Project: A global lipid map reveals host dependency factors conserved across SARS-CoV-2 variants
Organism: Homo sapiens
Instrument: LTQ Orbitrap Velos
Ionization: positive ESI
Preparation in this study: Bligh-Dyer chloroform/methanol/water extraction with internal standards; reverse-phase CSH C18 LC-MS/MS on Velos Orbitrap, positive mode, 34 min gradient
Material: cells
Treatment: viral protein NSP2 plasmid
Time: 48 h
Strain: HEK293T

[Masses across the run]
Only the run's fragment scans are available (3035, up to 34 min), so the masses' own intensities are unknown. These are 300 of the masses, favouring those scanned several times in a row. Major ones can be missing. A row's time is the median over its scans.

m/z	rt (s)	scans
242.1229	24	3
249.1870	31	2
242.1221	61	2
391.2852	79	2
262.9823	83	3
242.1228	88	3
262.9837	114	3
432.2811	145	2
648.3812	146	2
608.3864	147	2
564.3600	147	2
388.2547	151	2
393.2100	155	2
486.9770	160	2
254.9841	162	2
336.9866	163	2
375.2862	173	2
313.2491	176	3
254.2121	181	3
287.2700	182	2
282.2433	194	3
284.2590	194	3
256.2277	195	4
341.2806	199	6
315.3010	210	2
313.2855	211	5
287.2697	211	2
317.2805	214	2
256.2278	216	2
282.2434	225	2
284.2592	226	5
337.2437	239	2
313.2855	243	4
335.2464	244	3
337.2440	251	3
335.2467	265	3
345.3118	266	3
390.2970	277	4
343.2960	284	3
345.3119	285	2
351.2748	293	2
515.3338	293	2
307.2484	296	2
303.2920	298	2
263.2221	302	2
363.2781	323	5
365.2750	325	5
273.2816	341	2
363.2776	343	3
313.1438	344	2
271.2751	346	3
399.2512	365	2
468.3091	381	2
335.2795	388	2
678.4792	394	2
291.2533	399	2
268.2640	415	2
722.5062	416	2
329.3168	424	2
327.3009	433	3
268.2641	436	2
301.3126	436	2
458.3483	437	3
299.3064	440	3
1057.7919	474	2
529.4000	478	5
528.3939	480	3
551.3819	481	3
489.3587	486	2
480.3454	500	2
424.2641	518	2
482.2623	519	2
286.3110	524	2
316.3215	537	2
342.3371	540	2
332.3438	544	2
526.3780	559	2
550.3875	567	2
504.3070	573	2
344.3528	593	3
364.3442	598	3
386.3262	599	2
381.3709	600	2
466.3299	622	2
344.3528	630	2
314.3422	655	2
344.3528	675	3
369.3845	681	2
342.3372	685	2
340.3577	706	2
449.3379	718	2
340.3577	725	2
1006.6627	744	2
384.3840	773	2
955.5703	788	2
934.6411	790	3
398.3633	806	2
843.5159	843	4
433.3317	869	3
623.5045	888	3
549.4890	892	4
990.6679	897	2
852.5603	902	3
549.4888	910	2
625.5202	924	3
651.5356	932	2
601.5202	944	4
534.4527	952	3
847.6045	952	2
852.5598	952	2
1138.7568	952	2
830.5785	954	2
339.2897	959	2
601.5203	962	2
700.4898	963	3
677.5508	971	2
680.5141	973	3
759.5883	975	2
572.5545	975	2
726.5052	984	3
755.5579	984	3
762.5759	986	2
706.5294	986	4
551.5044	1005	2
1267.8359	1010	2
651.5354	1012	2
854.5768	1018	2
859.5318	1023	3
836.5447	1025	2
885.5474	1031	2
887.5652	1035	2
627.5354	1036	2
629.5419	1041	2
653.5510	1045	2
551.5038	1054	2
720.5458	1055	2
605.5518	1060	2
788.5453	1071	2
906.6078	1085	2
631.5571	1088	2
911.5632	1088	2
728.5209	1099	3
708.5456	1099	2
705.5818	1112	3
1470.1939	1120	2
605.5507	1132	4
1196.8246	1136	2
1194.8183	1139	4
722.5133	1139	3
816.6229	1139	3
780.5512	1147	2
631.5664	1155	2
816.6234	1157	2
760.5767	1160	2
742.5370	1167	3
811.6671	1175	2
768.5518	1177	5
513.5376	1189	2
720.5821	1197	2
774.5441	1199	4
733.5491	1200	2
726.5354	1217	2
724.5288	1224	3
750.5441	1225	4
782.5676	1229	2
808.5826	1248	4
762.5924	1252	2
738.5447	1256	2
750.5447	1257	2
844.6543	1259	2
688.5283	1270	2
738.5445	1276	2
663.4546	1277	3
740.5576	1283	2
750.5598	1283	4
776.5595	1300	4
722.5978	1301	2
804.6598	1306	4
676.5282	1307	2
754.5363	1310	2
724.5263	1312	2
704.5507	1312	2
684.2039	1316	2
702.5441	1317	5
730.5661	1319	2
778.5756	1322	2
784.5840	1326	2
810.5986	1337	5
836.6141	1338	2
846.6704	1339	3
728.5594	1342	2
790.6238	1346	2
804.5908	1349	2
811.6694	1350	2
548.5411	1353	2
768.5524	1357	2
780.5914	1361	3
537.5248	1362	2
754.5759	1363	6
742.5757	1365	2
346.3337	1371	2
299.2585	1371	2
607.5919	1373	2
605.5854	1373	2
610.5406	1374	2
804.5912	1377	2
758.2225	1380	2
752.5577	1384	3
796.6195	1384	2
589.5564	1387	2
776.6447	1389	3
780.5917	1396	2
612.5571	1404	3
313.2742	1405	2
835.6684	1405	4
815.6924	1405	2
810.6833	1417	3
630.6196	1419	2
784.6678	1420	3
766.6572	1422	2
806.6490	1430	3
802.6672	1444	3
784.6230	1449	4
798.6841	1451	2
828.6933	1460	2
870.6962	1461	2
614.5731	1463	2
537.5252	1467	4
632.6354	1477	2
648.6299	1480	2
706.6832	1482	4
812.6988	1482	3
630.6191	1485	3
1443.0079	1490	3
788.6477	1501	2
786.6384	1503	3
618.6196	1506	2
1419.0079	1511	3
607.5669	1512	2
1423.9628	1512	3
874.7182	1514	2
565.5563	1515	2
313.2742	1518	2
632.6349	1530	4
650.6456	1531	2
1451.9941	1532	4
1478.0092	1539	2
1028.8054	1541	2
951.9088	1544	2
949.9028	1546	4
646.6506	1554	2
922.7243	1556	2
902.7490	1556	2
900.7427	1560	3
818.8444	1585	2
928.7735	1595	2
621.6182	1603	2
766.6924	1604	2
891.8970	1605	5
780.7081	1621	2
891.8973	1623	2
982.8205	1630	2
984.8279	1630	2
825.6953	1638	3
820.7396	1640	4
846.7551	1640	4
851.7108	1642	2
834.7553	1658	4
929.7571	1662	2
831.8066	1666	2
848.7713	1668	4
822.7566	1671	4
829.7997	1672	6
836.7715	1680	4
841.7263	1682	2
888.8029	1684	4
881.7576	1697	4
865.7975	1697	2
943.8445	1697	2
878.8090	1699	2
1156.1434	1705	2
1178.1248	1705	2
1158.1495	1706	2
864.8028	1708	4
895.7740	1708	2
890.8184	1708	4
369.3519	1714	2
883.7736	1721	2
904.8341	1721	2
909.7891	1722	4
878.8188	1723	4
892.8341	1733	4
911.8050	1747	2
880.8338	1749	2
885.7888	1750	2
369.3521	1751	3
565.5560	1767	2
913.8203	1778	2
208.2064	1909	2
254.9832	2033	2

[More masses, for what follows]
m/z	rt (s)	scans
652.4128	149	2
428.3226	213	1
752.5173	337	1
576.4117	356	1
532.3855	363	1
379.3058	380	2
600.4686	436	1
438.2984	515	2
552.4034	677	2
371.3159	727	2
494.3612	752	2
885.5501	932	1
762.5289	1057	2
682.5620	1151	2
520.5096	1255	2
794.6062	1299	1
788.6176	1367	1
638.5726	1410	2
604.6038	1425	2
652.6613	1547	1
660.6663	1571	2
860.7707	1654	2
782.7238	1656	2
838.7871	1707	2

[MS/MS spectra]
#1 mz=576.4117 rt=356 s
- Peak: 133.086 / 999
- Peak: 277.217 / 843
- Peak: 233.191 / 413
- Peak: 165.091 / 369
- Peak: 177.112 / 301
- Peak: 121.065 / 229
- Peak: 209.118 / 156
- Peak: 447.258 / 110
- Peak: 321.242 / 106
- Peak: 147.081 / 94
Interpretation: [M+NH4]+ of C30H54O9; best candidate, uncertain: Anapoe-X-114, CC(C)(C)CC(C)(C)c1ccc(OCCOCCOCCOCCOCCOCCOCCOCCO)cc1. Estimated probability 0.61. Likely class: Benzene and substituted derivatives.
Possible structures for C30H54O9 [M+NH4]+ (probability): Anapoe-X-114, CC(C)(C)CC(C)(C)c1ccc(OCCOCCOCCOCCOCCOCCOCCOCCO)cc1: 61%; none of these: 39%
Annotated peaks: 121.065 C8H9O+; 133.086 C6H13O3+; 147.081 C10H11O+; 165.091 C10H13O2+; 177.112 C8H17O4+; 209.118 C12H17O3+; 233.191 C16H25O+; 277.217 C18H29O2+; 447.258 C22H39O9+ loss of C8H19N

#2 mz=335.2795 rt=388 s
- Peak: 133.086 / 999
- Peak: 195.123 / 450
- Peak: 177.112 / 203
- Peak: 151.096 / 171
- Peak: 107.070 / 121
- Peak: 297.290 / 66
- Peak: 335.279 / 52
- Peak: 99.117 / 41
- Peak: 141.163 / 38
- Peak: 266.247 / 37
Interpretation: Tentatively 2-[2-[2-(2-decoxyethoxy)ethoxy]ethoxy]ethanol, CCCCCCCCCCOCCOCCOCCOCCO or a related isomer (C18H38O5, [M+H]+). Estimated probability 0.63. Likely class: Organooxygen compounds.
Annotated peaks: 99.117 C7H15+; 107.070 C4H11O3+; 151.096 C6H15O4+ loss of C12H24O; 195.123 C8H19O5+ loss of C10H20; 335.279 C18H39O5+ (precursor)

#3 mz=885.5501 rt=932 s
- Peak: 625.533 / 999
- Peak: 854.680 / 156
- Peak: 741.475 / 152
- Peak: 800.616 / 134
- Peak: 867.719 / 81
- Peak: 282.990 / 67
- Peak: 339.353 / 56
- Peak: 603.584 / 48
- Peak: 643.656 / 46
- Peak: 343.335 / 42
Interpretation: Tentatively the lipid PI 38:5 (C47H81O13P, [M+H]+). A better scan would help confirm this. Estimated probability 0.69.

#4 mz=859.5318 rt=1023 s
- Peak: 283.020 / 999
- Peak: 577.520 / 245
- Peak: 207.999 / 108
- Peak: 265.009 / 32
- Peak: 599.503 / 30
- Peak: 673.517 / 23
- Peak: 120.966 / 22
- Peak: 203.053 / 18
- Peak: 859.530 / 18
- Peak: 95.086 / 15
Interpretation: Lipid PI 34:1 (C43H81O13P, [M+Na]+); chains and positions are not fixed. Estimated probability 0.98.
Annotated peaks: 283.020 C6H13NaO9P+; 577.520 C37H69O4+; 859.530 C43H81NaO13P+ (precursor)

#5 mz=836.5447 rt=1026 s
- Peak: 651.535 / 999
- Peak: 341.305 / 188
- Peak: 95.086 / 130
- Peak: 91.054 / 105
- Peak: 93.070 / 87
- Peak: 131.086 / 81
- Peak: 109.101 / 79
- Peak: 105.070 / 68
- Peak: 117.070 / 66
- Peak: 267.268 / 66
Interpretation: [M+H]+ of PS 40:6, C46H78NO10P (rule-based lipid annotation).
Annotated peaks: 91.054 C7H7+; 93.070 C7H9+; 95.086 C7H11+; 105.070 C8H9+; 109.101 C8H13+; 117.070 C9H9+; 131.086 C10H11+; 267.268 C18H35O+; 341.305 C21H41O3+

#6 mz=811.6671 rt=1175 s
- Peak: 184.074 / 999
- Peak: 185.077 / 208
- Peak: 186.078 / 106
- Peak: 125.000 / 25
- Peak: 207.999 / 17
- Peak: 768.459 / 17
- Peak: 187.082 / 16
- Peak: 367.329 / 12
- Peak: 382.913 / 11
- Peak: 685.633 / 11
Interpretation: [M+H]+ of SM 42:3;O2, C47H91N2O6P (rule-based lipid annotation).
Annotated peaks: 184.074 C5H15NO4P+

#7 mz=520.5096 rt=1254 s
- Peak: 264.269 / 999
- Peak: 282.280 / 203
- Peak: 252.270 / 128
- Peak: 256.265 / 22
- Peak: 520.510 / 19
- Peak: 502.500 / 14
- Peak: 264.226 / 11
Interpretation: Lipid: Cer 18:1;O2/16:0 (C34H67NO3, [M+H-H2O]+).
Annotated peaks: 252.270 C17H34N+; 264.269 C18H34N+; 282.280 C18H36NO+; 520.510 C34H66NO2+ (precursor)

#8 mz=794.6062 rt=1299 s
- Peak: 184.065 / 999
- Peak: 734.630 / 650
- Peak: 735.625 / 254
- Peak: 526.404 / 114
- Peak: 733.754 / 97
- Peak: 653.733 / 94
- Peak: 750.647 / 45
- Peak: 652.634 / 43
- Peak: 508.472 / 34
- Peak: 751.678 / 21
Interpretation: Likely the lipid PC O-38:5 (C46H84NO7P, [M+H]+). Estimated probability 0.81.
Annotated peaks: 526.404 C30H57NO4P+

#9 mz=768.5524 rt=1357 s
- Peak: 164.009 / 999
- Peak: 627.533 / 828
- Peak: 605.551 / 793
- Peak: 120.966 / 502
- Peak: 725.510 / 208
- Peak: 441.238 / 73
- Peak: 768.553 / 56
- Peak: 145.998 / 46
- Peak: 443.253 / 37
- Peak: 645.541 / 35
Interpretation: Lipid PE 36:1 (C41H80NO8P, [M+Na]+); chains and positions are not fixed. Estimated probability 0.97.
Annotated peaks: 145.998 C2H6NNaO3P+; 164.009 C2H8NNaO4P+; 441.238 C21H39NaO6P+; 605.551 C39H73O4+ loss of C2H7NNaO4P; 627.533 C39H72NaO4+ loss of C2H8NO4P; 725.510 C39H75NaO8P+ loss of C2H5N; 768.553 C41H80NNaO8P+ (precursor)

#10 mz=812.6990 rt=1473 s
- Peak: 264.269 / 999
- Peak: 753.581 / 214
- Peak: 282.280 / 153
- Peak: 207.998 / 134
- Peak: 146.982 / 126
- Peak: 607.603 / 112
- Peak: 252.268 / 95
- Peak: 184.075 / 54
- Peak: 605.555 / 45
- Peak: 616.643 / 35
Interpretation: Lipid: HexCer 18:1;O2/24:0 (C48H93NO8, [M+H]+).
Annotated peaks: 252.268 C17H34N+; 264.269 C18H34N+; 282.280 C18H36NO+; 607.603 C40H79O3+

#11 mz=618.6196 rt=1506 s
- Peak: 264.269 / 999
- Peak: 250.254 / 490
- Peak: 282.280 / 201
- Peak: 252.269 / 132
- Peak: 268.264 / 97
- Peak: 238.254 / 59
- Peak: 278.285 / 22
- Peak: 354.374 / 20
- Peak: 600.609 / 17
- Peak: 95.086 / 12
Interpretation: [M+H-H2O]+ of Cer 41:1;O2, C41H81NO3 (rule-based lipid annotation).
Annotated peaks: 238.254 C16H32N+; 250.254 C17H32N+; 252.269 C17H34N+; 264.269 C18H34N+; 268.264 C17H34NO+; 282.280 C18H36NO+

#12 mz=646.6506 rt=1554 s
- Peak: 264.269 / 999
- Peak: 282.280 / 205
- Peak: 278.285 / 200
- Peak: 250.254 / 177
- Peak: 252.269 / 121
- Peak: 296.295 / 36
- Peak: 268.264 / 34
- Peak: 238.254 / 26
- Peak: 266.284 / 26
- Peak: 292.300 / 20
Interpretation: Fragments are those of a ceramide. Mass fits Cer 18:1;O2/25:0, C43H85NO3, as [M+H-H2O]+.
Annotated peaks: 250.254 C17H32N+; 252.269 C17H34N+; 264.269 C18H34N+; 278.285 C19H36N+; 282.280 C18H36NO+

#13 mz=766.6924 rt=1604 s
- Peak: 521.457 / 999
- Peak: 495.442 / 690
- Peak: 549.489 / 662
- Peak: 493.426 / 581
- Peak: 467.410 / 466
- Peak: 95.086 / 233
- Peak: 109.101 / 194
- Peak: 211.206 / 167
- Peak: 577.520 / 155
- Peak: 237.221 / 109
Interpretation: triacylglycerol; TG 44:1; C47H88O6; [M+NH4]+.
Annotated peaks: 95.086 C7H11+; 109.101 C8H13+; 211.206 C14H27O+; 237.221 C16H29O+; 467.410 C29H55O4+; 493.426 C31H57O4+; 495.442 C31H59O4+; 521.457 C33H61O4+; 549.489 C35H65O4+; 577.520 C37H69O4+ loss of C10H23NO2

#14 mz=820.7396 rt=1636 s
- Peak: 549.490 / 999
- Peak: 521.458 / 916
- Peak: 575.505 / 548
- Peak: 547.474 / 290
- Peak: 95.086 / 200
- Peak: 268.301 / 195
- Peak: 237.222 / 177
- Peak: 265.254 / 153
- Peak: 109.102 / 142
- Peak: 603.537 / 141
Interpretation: Lipid: TG 48:2 (C51H94O6, [M+NH4]+).
Annotated peaks: 95.086 C7H11+; 109.102 C8H13+; 237.222 C16H29O+; 265.254 C18H33O+; 268.301 C18H38N+; 521.458 C33H61O4+; 547.474 C35H63O4+; 549.490 C35H65O4+; 575.505 C37H67O4+; 603.537 C39H71O4+

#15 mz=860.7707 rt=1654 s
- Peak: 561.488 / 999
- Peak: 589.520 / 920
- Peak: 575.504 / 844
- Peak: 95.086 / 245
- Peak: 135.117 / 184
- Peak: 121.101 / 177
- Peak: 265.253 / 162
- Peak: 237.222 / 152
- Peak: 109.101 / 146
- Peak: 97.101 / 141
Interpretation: Lipid: TG 51:3 (C54H98O6, [M+NH4]+).
Annotated peaks: 95.086 C7H11+; 97.101 C7H13+; 109.101 C8H13+; 121.101 C9H13+; 135.117 C10H15+; 237.222 C16H29O+; 265.253 C18H33O+; 561.488 C36H65O4+; 575.504 C37H67O4+; 589.520 C38H69O4+

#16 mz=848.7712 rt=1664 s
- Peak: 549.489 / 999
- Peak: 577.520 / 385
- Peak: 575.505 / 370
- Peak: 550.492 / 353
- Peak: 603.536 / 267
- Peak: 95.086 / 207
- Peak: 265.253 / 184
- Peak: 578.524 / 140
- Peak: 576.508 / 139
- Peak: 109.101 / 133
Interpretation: Lipid: TG 50:2 (C53H98O6, [M+NH4]+). Sum composition; the individual chains are not resolved.
Annotated peaks: 95.086 C7H11+; 109.101 C8H13+; 265.253 C18H33O+; 549.489 C35H65O4+; 575.505 C37H67O4+; 577.520 C37H69O4+; 603.536 C39H71O4+

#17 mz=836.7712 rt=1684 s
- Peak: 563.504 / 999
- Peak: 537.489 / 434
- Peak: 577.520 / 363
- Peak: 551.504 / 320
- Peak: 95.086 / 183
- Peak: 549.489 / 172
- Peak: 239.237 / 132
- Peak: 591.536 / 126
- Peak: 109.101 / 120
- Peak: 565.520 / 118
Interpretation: Lipid: TG 49:1 (C52H98O6, [M+NH4]+). Sum composition; the individual chains are not resolved.
Annotated peaks: 95.086 C7H11+; 109.101 C8H13+; 239.237 C16H31O+; 537.489 C34H65O4+; 549.489 C35H65O4+; 551.504 C35H67O4+; 563.504 C36H67O4+; 565.520 C36H69O4+; 577.520 C37H69O4+; 591.536 C38H71O4+

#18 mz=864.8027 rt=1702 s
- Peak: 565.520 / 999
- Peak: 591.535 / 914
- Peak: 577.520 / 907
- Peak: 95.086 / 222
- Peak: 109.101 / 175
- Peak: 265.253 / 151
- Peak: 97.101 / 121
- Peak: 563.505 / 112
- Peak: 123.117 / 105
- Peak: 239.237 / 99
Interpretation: Level 3: TG 51:1 | C54H102O6 | [M+NH4]+.
Annotated peaks: 95.086 C7H11+; 97.101 C7H13+; 109.101 C8H13+; 123.117 C9H15+; 239.237 C16H31O+; 265.253 C18H33O+; 563.505 C36H67O4+; 565.520 C36H69O4+; 577.520 C37H69O4+; 591.535 C38H71O4+

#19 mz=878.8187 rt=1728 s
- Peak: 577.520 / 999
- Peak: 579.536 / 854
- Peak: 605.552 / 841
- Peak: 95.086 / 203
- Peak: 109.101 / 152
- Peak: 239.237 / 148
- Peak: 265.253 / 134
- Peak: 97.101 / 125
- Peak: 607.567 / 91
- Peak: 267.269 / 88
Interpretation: Level 3: TG 52:1 | C55H104O6 | [M+NH4]+.
Annotated peaks: 95.086 C7H11+; 97.101 C7H13+; 109.101 C8H13+; 239.237 C16H31O+; 265.253 C18H33O+; 267.269 C18H35O+; 577.520 C37H69O4+; 579.536 C37H71O4+; 605.552 C39H73O4+; 607.567 C39H75O4+

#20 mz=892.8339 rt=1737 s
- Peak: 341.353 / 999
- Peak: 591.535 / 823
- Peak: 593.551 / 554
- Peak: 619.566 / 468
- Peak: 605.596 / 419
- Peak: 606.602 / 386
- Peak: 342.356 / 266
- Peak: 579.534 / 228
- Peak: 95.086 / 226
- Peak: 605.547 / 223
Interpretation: Level 3: TG 53:1 | C56H106O6 | [M+NH4]+.
Annotated peaks: 95.086 C7H11+; 579.534 C37H71O4+; 591.535 C38H71O4+; 593.551 C38H73O4+; 619.566 C40H75O4+

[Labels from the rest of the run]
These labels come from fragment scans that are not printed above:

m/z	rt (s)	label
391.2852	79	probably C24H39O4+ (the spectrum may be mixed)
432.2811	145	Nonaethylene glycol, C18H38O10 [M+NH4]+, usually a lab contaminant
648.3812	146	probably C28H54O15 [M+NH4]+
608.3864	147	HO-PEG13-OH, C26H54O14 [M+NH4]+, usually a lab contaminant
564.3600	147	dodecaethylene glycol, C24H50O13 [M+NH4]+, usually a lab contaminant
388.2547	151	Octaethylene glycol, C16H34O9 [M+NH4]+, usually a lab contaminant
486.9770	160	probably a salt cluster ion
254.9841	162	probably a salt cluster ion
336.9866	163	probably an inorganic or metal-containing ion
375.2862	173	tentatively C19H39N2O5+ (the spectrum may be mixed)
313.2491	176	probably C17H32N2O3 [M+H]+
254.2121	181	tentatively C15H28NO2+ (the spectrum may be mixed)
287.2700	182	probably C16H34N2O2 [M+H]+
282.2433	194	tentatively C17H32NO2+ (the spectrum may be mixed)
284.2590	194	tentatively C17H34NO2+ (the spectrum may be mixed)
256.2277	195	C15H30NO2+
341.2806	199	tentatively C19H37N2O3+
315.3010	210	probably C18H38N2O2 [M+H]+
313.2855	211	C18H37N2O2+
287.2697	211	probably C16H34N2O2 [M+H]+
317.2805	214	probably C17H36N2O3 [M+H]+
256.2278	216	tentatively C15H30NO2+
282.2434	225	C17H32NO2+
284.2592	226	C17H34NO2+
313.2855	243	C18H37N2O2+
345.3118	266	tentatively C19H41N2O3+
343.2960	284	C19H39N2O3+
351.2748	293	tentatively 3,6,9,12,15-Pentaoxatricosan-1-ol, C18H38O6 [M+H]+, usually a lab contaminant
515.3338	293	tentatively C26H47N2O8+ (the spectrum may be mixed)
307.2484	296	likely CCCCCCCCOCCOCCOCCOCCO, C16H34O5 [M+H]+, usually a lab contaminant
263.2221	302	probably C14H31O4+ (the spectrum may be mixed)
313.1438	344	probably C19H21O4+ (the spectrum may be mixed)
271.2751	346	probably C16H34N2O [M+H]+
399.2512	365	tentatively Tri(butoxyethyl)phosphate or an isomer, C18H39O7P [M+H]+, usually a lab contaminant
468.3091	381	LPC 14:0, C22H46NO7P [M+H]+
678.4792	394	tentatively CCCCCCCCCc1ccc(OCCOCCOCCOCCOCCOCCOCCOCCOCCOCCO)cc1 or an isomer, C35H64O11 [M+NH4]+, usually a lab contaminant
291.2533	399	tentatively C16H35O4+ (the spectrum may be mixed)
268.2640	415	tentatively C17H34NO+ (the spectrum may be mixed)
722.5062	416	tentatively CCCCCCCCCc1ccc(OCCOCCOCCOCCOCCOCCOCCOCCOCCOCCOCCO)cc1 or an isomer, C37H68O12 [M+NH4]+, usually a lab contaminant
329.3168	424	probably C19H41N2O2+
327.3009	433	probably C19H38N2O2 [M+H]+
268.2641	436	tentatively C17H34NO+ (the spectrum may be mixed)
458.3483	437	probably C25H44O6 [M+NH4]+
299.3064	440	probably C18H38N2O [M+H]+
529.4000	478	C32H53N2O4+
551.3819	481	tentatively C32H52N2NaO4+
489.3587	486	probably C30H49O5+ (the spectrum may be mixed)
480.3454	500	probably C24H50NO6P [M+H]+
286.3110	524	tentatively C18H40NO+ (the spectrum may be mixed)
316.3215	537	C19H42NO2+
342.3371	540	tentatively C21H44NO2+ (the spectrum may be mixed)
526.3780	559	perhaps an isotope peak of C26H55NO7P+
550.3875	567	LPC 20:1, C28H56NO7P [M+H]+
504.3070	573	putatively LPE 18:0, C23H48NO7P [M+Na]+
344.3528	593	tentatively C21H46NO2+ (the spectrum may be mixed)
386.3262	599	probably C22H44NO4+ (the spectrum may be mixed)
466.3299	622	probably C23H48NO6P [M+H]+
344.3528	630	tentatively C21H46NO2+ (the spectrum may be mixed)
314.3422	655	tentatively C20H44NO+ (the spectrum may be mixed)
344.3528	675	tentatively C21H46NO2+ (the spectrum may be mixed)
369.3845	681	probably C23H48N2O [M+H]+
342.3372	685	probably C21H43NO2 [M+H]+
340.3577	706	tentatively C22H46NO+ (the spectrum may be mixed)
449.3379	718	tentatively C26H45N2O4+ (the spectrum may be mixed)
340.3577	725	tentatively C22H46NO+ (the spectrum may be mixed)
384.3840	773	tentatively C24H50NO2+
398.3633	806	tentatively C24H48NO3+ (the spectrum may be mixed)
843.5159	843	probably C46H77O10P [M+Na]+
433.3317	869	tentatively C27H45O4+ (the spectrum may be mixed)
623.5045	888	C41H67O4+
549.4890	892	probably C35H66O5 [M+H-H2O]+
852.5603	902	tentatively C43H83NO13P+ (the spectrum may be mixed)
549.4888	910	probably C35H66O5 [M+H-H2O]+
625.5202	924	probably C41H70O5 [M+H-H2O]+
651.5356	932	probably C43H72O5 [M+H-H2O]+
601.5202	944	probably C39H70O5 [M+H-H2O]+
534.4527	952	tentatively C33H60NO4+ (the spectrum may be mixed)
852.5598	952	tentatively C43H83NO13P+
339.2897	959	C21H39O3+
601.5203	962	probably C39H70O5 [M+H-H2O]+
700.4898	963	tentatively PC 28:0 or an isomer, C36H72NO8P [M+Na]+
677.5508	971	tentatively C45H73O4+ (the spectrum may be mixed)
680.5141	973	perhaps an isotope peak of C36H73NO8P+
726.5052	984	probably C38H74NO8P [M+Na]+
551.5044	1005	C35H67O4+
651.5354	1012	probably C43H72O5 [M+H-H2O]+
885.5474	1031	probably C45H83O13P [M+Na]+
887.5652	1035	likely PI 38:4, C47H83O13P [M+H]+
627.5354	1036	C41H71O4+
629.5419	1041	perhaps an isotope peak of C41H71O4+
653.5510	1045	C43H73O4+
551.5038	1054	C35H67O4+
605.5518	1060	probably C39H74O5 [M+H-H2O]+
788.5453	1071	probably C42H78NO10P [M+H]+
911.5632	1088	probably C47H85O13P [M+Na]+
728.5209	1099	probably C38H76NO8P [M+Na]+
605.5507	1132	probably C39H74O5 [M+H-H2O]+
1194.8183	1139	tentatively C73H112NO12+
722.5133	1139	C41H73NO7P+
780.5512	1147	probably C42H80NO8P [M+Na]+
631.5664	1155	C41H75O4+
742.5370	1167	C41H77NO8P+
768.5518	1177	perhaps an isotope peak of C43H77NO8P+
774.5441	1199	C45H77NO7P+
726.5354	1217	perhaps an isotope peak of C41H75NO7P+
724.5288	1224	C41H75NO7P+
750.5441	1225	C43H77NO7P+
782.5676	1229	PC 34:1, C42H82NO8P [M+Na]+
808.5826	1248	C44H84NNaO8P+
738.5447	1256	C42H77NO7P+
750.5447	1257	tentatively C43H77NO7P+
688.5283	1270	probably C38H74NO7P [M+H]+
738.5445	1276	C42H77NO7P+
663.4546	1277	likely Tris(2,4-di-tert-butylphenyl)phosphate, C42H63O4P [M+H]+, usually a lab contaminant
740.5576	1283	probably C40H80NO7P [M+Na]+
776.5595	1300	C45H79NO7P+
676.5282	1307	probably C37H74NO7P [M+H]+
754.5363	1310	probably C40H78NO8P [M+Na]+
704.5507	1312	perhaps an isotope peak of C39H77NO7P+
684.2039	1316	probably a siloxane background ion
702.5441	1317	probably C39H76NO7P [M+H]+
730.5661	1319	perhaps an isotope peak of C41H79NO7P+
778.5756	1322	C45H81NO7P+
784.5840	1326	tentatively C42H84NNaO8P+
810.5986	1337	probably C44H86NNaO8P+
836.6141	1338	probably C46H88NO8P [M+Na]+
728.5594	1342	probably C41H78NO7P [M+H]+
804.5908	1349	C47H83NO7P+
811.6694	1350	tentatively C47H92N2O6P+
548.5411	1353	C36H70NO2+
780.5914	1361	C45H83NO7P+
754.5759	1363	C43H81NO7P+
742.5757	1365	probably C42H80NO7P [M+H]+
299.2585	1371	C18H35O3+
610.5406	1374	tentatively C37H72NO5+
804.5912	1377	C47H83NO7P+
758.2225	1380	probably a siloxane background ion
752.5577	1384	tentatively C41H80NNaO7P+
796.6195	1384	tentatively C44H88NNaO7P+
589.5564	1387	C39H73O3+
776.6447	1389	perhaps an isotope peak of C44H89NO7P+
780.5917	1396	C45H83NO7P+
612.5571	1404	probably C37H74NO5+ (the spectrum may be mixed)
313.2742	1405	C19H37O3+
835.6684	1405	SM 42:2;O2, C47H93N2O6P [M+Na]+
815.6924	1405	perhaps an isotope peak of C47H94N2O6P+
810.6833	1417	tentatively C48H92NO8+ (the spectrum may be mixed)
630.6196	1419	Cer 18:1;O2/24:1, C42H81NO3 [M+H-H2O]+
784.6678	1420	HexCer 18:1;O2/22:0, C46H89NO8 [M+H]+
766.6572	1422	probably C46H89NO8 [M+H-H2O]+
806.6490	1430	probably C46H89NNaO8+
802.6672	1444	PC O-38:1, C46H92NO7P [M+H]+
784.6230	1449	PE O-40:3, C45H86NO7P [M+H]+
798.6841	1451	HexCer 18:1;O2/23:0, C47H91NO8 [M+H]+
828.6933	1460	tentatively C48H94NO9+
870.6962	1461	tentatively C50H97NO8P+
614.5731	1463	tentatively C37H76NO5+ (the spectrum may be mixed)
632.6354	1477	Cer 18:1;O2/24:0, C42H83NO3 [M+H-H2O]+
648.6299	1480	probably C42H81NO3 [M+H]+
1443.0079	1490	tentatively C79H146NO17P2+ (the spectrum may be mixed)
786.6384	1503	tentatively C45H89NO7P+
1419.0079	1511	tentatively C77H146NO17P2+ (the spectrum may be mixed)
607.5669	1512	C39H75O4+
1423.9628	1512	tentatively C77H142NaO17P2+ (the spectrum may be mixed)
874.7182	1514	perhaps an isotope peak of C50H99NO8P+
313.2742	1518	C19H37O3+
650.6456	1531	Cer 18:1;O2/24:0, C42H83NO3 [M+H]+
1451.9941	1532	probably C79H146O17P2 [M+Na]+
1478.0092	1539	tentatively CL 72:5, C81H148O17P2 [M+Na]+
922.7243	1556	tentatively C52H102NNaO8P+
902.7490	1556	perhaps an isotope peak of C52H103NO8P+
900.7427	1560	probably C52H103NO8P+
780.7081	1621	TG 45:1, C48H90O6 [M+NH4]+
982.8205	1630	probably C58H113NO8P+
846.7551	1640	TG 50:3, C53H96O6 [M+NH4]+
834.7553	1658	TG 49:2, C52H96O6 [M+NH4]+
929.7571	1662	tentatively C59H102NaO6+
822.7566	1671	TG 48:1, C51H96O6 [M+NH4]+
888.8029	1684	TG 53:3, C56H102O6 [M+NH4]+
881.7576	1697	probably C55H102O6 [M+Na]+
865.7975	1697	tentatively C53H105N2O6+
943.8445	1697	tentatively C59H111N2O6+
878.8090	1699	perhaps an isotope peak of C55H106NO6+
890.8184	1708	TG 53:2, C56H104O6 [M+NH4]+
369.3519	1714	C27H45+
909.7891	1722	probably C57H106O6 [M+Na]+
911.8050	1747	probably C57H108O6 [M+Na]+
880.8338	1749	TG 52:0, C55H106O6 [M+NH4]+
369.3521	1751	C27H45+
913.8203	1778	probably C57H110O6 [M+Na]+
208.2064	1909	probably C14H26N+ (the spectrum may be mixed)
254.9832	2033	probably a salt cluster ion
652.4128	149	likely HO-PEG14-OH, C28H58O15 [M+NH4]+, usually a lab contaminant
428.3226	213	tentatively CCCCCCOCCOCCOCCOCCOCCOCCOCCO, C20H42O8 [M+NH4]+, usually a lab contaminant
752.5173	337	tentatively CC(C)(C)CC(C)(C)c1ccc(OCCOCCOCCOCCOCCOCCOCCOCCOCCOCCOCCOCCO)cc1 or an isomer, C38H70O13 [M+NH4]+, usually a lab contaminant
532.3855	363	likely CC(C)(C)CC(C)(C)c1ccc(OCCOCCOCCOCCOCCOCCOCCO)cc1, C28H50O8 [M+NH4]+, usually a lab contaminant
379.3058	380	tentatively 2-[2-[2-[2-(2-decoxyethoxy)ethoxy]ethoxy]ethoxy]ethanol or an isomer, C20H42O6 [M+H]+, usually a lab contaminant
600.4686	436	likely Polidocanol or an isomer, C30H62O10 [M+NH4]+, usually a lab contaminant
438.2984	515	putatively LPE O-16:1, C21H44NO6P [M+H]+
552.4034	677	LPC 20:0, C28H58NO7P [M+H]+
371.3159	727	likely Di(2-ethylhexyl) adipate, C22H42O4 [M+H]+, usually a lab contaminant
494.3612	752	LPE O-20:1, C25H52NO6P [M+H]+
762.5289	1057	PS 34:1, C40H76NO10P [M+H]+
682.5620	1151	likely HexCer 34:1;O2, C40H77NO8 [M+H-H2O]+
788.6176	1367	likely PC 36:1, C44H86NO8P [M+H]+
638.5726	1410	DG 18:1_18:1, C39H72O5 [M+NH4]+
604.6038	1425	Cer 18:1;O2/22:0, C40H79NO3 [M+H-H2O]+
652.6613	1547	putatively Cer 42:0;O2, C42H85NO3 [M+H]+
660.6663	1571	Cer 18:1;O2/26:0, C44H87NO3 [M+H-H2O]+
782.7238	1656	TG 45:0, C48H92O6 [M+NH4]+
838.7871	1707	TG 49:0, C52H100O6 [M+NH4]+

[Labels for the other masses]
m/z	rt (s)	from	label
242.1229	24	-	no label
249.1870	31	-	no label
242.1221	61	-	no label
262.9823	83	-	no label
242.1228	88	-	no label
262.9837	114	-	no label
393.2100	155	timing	probably [M+Na]+ of the molecule that gives 388.2547 (Octaethylene glycol), usually a lab contaminant
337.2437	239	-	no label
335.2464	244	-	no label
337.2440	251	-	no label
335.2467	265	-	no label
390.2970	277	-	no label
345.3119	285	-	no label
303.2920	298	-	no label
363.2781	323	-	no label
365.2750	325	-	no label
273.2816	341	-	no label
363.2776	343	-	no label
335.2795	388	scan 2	tentatively 2-[2-[2-(2-decoxyethoxy)ethoxy]ethoxy]ethanol or an isomer, C18H38O5 [M+H]+, usually a lab contaminant
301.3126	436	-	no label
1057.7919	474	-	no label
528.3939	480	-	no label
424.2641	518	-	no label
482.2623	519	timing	probably [M+2Na-H]+ of the molecule that gives 438.2984 (putatively LPE O-16:1)
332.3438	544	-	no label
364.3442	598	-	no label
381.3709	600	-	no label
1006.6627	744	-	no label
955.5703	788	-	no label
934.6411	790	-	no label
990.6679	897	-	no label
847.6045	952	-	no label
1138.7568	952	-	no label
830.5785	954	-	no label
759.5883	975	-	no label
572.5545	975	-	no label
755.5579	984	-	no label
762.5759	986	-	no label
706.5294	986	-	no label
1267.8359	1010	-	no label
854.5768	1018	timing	probably [M+NH4]+ of the molecule that gives 859.5318 (PI 34:1)
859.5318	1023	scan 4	PI 34:1, C43H81O13P [M+Na]+
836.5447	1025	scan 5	PS 40:6, C46H78NO10P [M+H]+
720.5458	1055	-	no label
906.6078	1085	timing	probably [M+NH4]+ of the molecule that gives 911.5632 (C47H85O13P)
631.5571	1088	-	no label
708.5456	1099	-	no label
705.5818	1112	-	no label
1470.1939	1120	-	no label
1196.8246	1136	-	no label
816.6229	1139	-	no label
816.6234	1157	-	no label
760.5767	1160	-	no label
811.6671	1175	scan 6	SM 42:3;O2, C47H91N2O6P [M+H]+
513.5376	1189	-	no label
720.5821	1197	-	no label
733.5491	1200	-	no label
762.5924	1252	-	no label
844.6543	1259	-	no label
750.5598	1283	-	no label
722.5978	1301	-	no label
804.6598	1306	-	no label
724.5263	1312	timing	probably [M+Na]+ of the molecule that gives 702.5441 (C39H76NO7P)
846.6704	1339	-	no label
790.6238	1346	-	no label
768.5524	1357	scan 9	PE 36:1, C41H80NO8P [M+Na]+
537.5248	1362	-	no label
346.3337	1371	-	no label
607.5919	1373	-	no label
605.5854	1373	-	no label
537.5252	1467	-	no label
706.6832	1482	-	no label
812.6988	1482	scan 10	HexCer 18:1;O2/24:0, C48H93NO8 [M+H]+
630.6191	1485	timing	probably [M+H-H2O]+ of the molecule that gives 648.6299 (C42H81NO3)
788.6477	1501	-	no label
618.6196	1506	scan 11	Cer 41:1;O2, C41H81NO3 [M+H-H2O]+
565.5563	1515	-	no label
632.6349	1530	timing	probably [M+H-H2O]+ of the molecule that gives 650.6456 (Cer 18:1;O2/24:0)
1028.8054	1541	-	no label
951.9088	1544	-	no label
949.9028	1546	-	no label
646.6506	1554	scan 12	Cer 18:1;O2/25:0, C43H85NO3 [M+H-H2O]+
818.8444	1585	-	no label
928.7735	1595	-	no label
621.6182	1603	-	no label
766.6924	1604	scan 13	TG 44:1, C47H88O6 [M+NH4]+
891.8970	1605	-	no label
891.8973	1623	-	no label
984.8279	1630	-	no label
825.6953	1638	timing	probably [M+Na]+ of the molecule that gives 820.7396 (TG 48:2)
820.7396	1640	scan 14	TG 48:2, C51H94O6 [M+NH4]+
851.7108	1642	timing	probably [M+Na]+ of the molecule that gives 846.7551 (TG 50:3)
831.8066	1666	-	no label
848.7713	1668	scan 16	TG 50:2, C53H98O6 [M+NH4]+
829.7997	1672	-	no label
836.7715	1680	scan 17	TG 49:1, C52H98O6 [M+NH4]+
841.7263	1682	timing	probably [M+Na]+ of the molecule that gives 836.7715 (TG 49:1)
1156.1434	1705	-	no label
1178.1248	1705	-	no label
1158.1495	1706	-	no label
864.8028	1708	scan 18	TG 51:1, C54H102O6 [M+NH4]+
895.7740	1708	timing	probably [M+Na]+ of the molecule that gives 890.8184 (TG 53:2)
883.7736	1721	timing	probably [M+Na]+ of the molecule that gives 878.8188 (TG 52:1)
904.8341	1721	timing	probably [M+NH4]+ of the molecule that gives 909.7891 (C57H106O6)
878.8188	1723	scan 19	TG 52:1, C55H104O6 [M+NH4]+
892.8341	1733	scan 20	TG 53:1, C56H106O6 [M+NH4]+
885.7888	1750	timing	probably [M+Na]+ of the molecule that gives 880.8338 (TG 52:0)
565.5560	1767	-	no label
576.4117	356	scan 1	tentatively Anapoe-X-114, C30H54O9 [M+NH4]+, usually a lab contaminant
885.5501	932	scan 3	tentatively PI 38:5, C47H81O13P [M+H]+
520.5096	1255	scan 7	Cer 18:1;O2/16:0, C34H67NO3 [M+H-H2O]+
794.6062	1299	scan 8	likely PC O-38:5, C46H84NO7P [M+H]+
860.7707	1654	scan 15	TG 51:3, C54H98O6 [M+NH4]+

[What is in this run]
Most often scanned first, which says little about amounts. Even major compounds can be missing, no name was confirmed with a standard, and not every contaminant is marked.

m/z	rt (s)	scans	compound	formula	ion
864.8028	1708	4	TG 51:1	C54H102O6	[M+NH4]+
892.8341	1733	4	TG 53:1	C56H106O6	[M+NH4]+
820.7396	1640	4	TG 48:2	C51H94O6	[M+NH4]+
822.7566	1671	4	TG 48:1	C51H96O6	[M+NH4]+
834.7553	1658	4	TG 49:2	C52H96O6	[M+NH4]+
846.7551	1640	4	TG 50:3	C53H96O6	[M+NH4]+
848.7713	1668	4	TG 50:2	C53H98O6	[M+NH4]+
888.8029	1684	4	TG 53:3	C56H102O6	[M+NH4]+
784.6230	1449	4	PE O-40:3	C45H86NO7P	[M+H]+
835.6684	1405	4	SM 42:2;O2	C47H93N2O6P	[M+Na]+
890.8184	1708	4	TG 53:2	C56H104O6	[M+NH4]+
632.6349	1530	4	Cer 18:1;O2/24:0	C42H83NO3	probably [M+H-H2O]+
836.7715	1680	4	TG 49:1	C52H98O6	[M+NH4]+
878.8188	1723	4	TG 52:1	C55H104O6	[M+NH4]+
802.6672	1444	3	PC O-38:1	C46H92NO7P	[M+H]+
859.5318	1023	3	PI 34:1	C43H81O13P	[M+Na]+
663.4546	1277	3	likely Tris(2,4-di-tert-butylphenyl)phosphate, usually a lab contaminant	C42H63O4P	[M+H]+
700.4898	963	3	tentatively PC 28:0 or an isomer	C36H72NO8P	[M+Na]+
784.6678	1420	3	HexCer 18:1;O2/22:0	C46H89NO8	[M+H]+
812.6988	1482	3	HexCer 18:1;O2/24:0	C48H93NO8	[M+H]+
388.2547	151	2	Octaethylene glycol, usually a lab contaminant	C16H34O9	[M+NH4]+
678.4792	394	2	tentatively CCCCCCCCCc1ccc(OCCOCCOCCOCCOCCOCCOCCOCCOCCOCCO)cc1 or an isomer, usually a lab contaminant	C35H64O11	[M+NH4]+
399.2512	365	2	tentatively Tri(butoxyethyl)phosphate or an isomer, usually a lab contaminant	C18H39O7P	[M+H]+
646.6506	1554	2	Cer 18:1;O2/25:0	C43H85NO3	[M+H-H2O]+
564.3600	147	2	dodecaethylene glycol, usually a lab contaminant	C24H50O13	[M+NH4]+
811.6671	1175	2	SM 42:3;O2	C47H91N2O6P	[M+H]+
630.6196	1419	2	Cer 18:1;O2/24:1	C42H81NO3	[M+H-H2O]+
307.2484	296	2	likely CCCCCCCCOCCOCCOCCOCCO, usually a lab contaminant	C16H34O5	[M+H]+
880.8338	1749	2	TG 52:0	C55H106O6	[M+NH4]+
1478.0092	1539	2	tentatively CL 72:5	C81H148O17P2	[M+Na]+
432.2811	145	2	Nonaethylene glycol, usually a lab contaminant	C18H38O10	[M+NH4]+
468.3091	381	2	LPC 14:0	C22H46NO7P	[M+H]+
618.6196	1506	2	Cer 41:1;O2	C41H81NO3	[M+H-H2O]+
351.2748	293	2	tentatively 3,6,9,12,15-Pentaoxatricosan-1-ol, usually a lab contaminant	C18H38O6	[M+H]+
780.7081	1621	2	TG 45:1	C48H90O6	[M+NH4]+
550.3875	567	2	LPC 20:1	C28H56NO7P	[M+H]+
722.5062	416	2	tentatively CCCCCCCCCc1ccc(OCCOCCOCCOCCOCCOCCOCCOCCOCCOCCOCCO)cc1 or an isomer, usually a lab contaminant	C37H68O12	[M+NH4]+
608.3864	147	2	HO-PEG13-OH, usually a lab contaminant	C26H54O14	[M+NH4]+
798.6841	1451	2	HexCer 18:1;O2/23:0	C47H91NO8	[M+H]+
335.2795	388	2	tentatively 2-[2-[2-(2-decoxyethoxy)ethoxy]ethoxy]ethanol or an isomer, usually a lab contaminant	C18H38O5	[M+H]+
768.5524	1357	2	PE 36:1	C41H80NO8P	[M+Na]+
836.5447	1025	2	PS 40:6	C46H78NO10P	[M+H]+
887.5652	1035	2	likely PI 38:4	C47H83O13P	[M+H]+
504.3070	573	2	putatively LPE 18:0	C23H48NO7P	[M+Na]+
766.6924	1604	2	TG 44:1	C47H88O6	[M+NH4]+
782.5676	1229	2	PC 34:1	C42H82NO8P	[M+Na]+
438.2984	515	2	putatively LPE O-16:1	C21H44NO6P	[M+H]+
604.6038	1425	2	Cer 18:1;O2/22:0	C40H79NO3	[M+H-H2O]+
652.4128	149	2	likely HO-PEG14-OH, usually a lab contaminant	C28H58O15	[M+NH4]+
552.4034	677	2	LPC 20:0	C28H58NO7P	[M+H]+
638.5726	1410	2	DG 18:1_18:1	C39H72O5	[M+NH4]+
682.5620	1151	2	likely HexCer 34:1;O2	C40H77NO8	[M+H-H2O]+
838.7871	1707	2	TG 49:0	C52H100O6	[M+NH4]+
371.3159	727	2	likely Di(2-ethylhexyl) adipate, usually a lab contaminant	C22H42O4	[M+H]+
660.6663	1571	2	Cer 18:1;O2/26:0	C44H87NO3	[M+H-H2O]+
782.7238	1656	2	TG 45:0	C48H92O6	[M+NH4]+
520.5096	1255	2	Cer 18:1;O2/16:0	C34H67NO3	[M+H-H2O]+
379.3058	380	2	tentatively 2-[2-[2-[2-(2-decoxyethoxy)ethoxy]ethoxy]ethoxy]ethanol or an isomer, usually a lab contaminant	C20H42O6	[M+H]+
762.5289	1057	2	PS 34:1	C40H76NO10P	[M+H]+
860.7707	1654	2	TG 51:3	C54H98O6	[M+NH4]+
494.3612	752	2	LPE O-20:1	C25H52NO6P	[M+H]+
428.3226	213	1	tentatively CCCCCCOCCOCCOCCOCCOCCOCCOCCO, usually a lab contaminant	C20H42O8	[M+NH4]+
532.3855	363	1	likely CC(C)(C)CC(C)(C)c1ccc(OCCOCCOCCOCCOCCOCCOCCO)cc1, usually a lab contaminant	C28H50O8	[M+NH4]+
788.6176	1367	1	likely PC 36:1	C44H86NO8P	[M+H]+
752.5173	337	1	tentatively CC(C)(C)CC(C)(C)c1ccc(OCCOCCOCCOCCOCCOCCOCCOCCOCCOCCOCCOCCO)cc1 or an isomer, usually a lab contaminant	C38H70O13	[M+NH4]+
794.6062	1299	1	likely PC O-38:5	C46H84NO7P	[M+H]+
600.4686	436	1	likely Polidocanol or an isomer, usually a lab contaminant	C30H62O10	[M+NH4]+
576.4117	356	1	tentatively Anapoe-X-114, usually a lab contaminant	C30H54O9	[M+NH4]+
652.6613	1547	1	putatively Cer 42:0;O2	C42H85NO3	[M+H]+
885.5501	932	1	tentatively PI 38:5	C47H81O13P	[M+H]+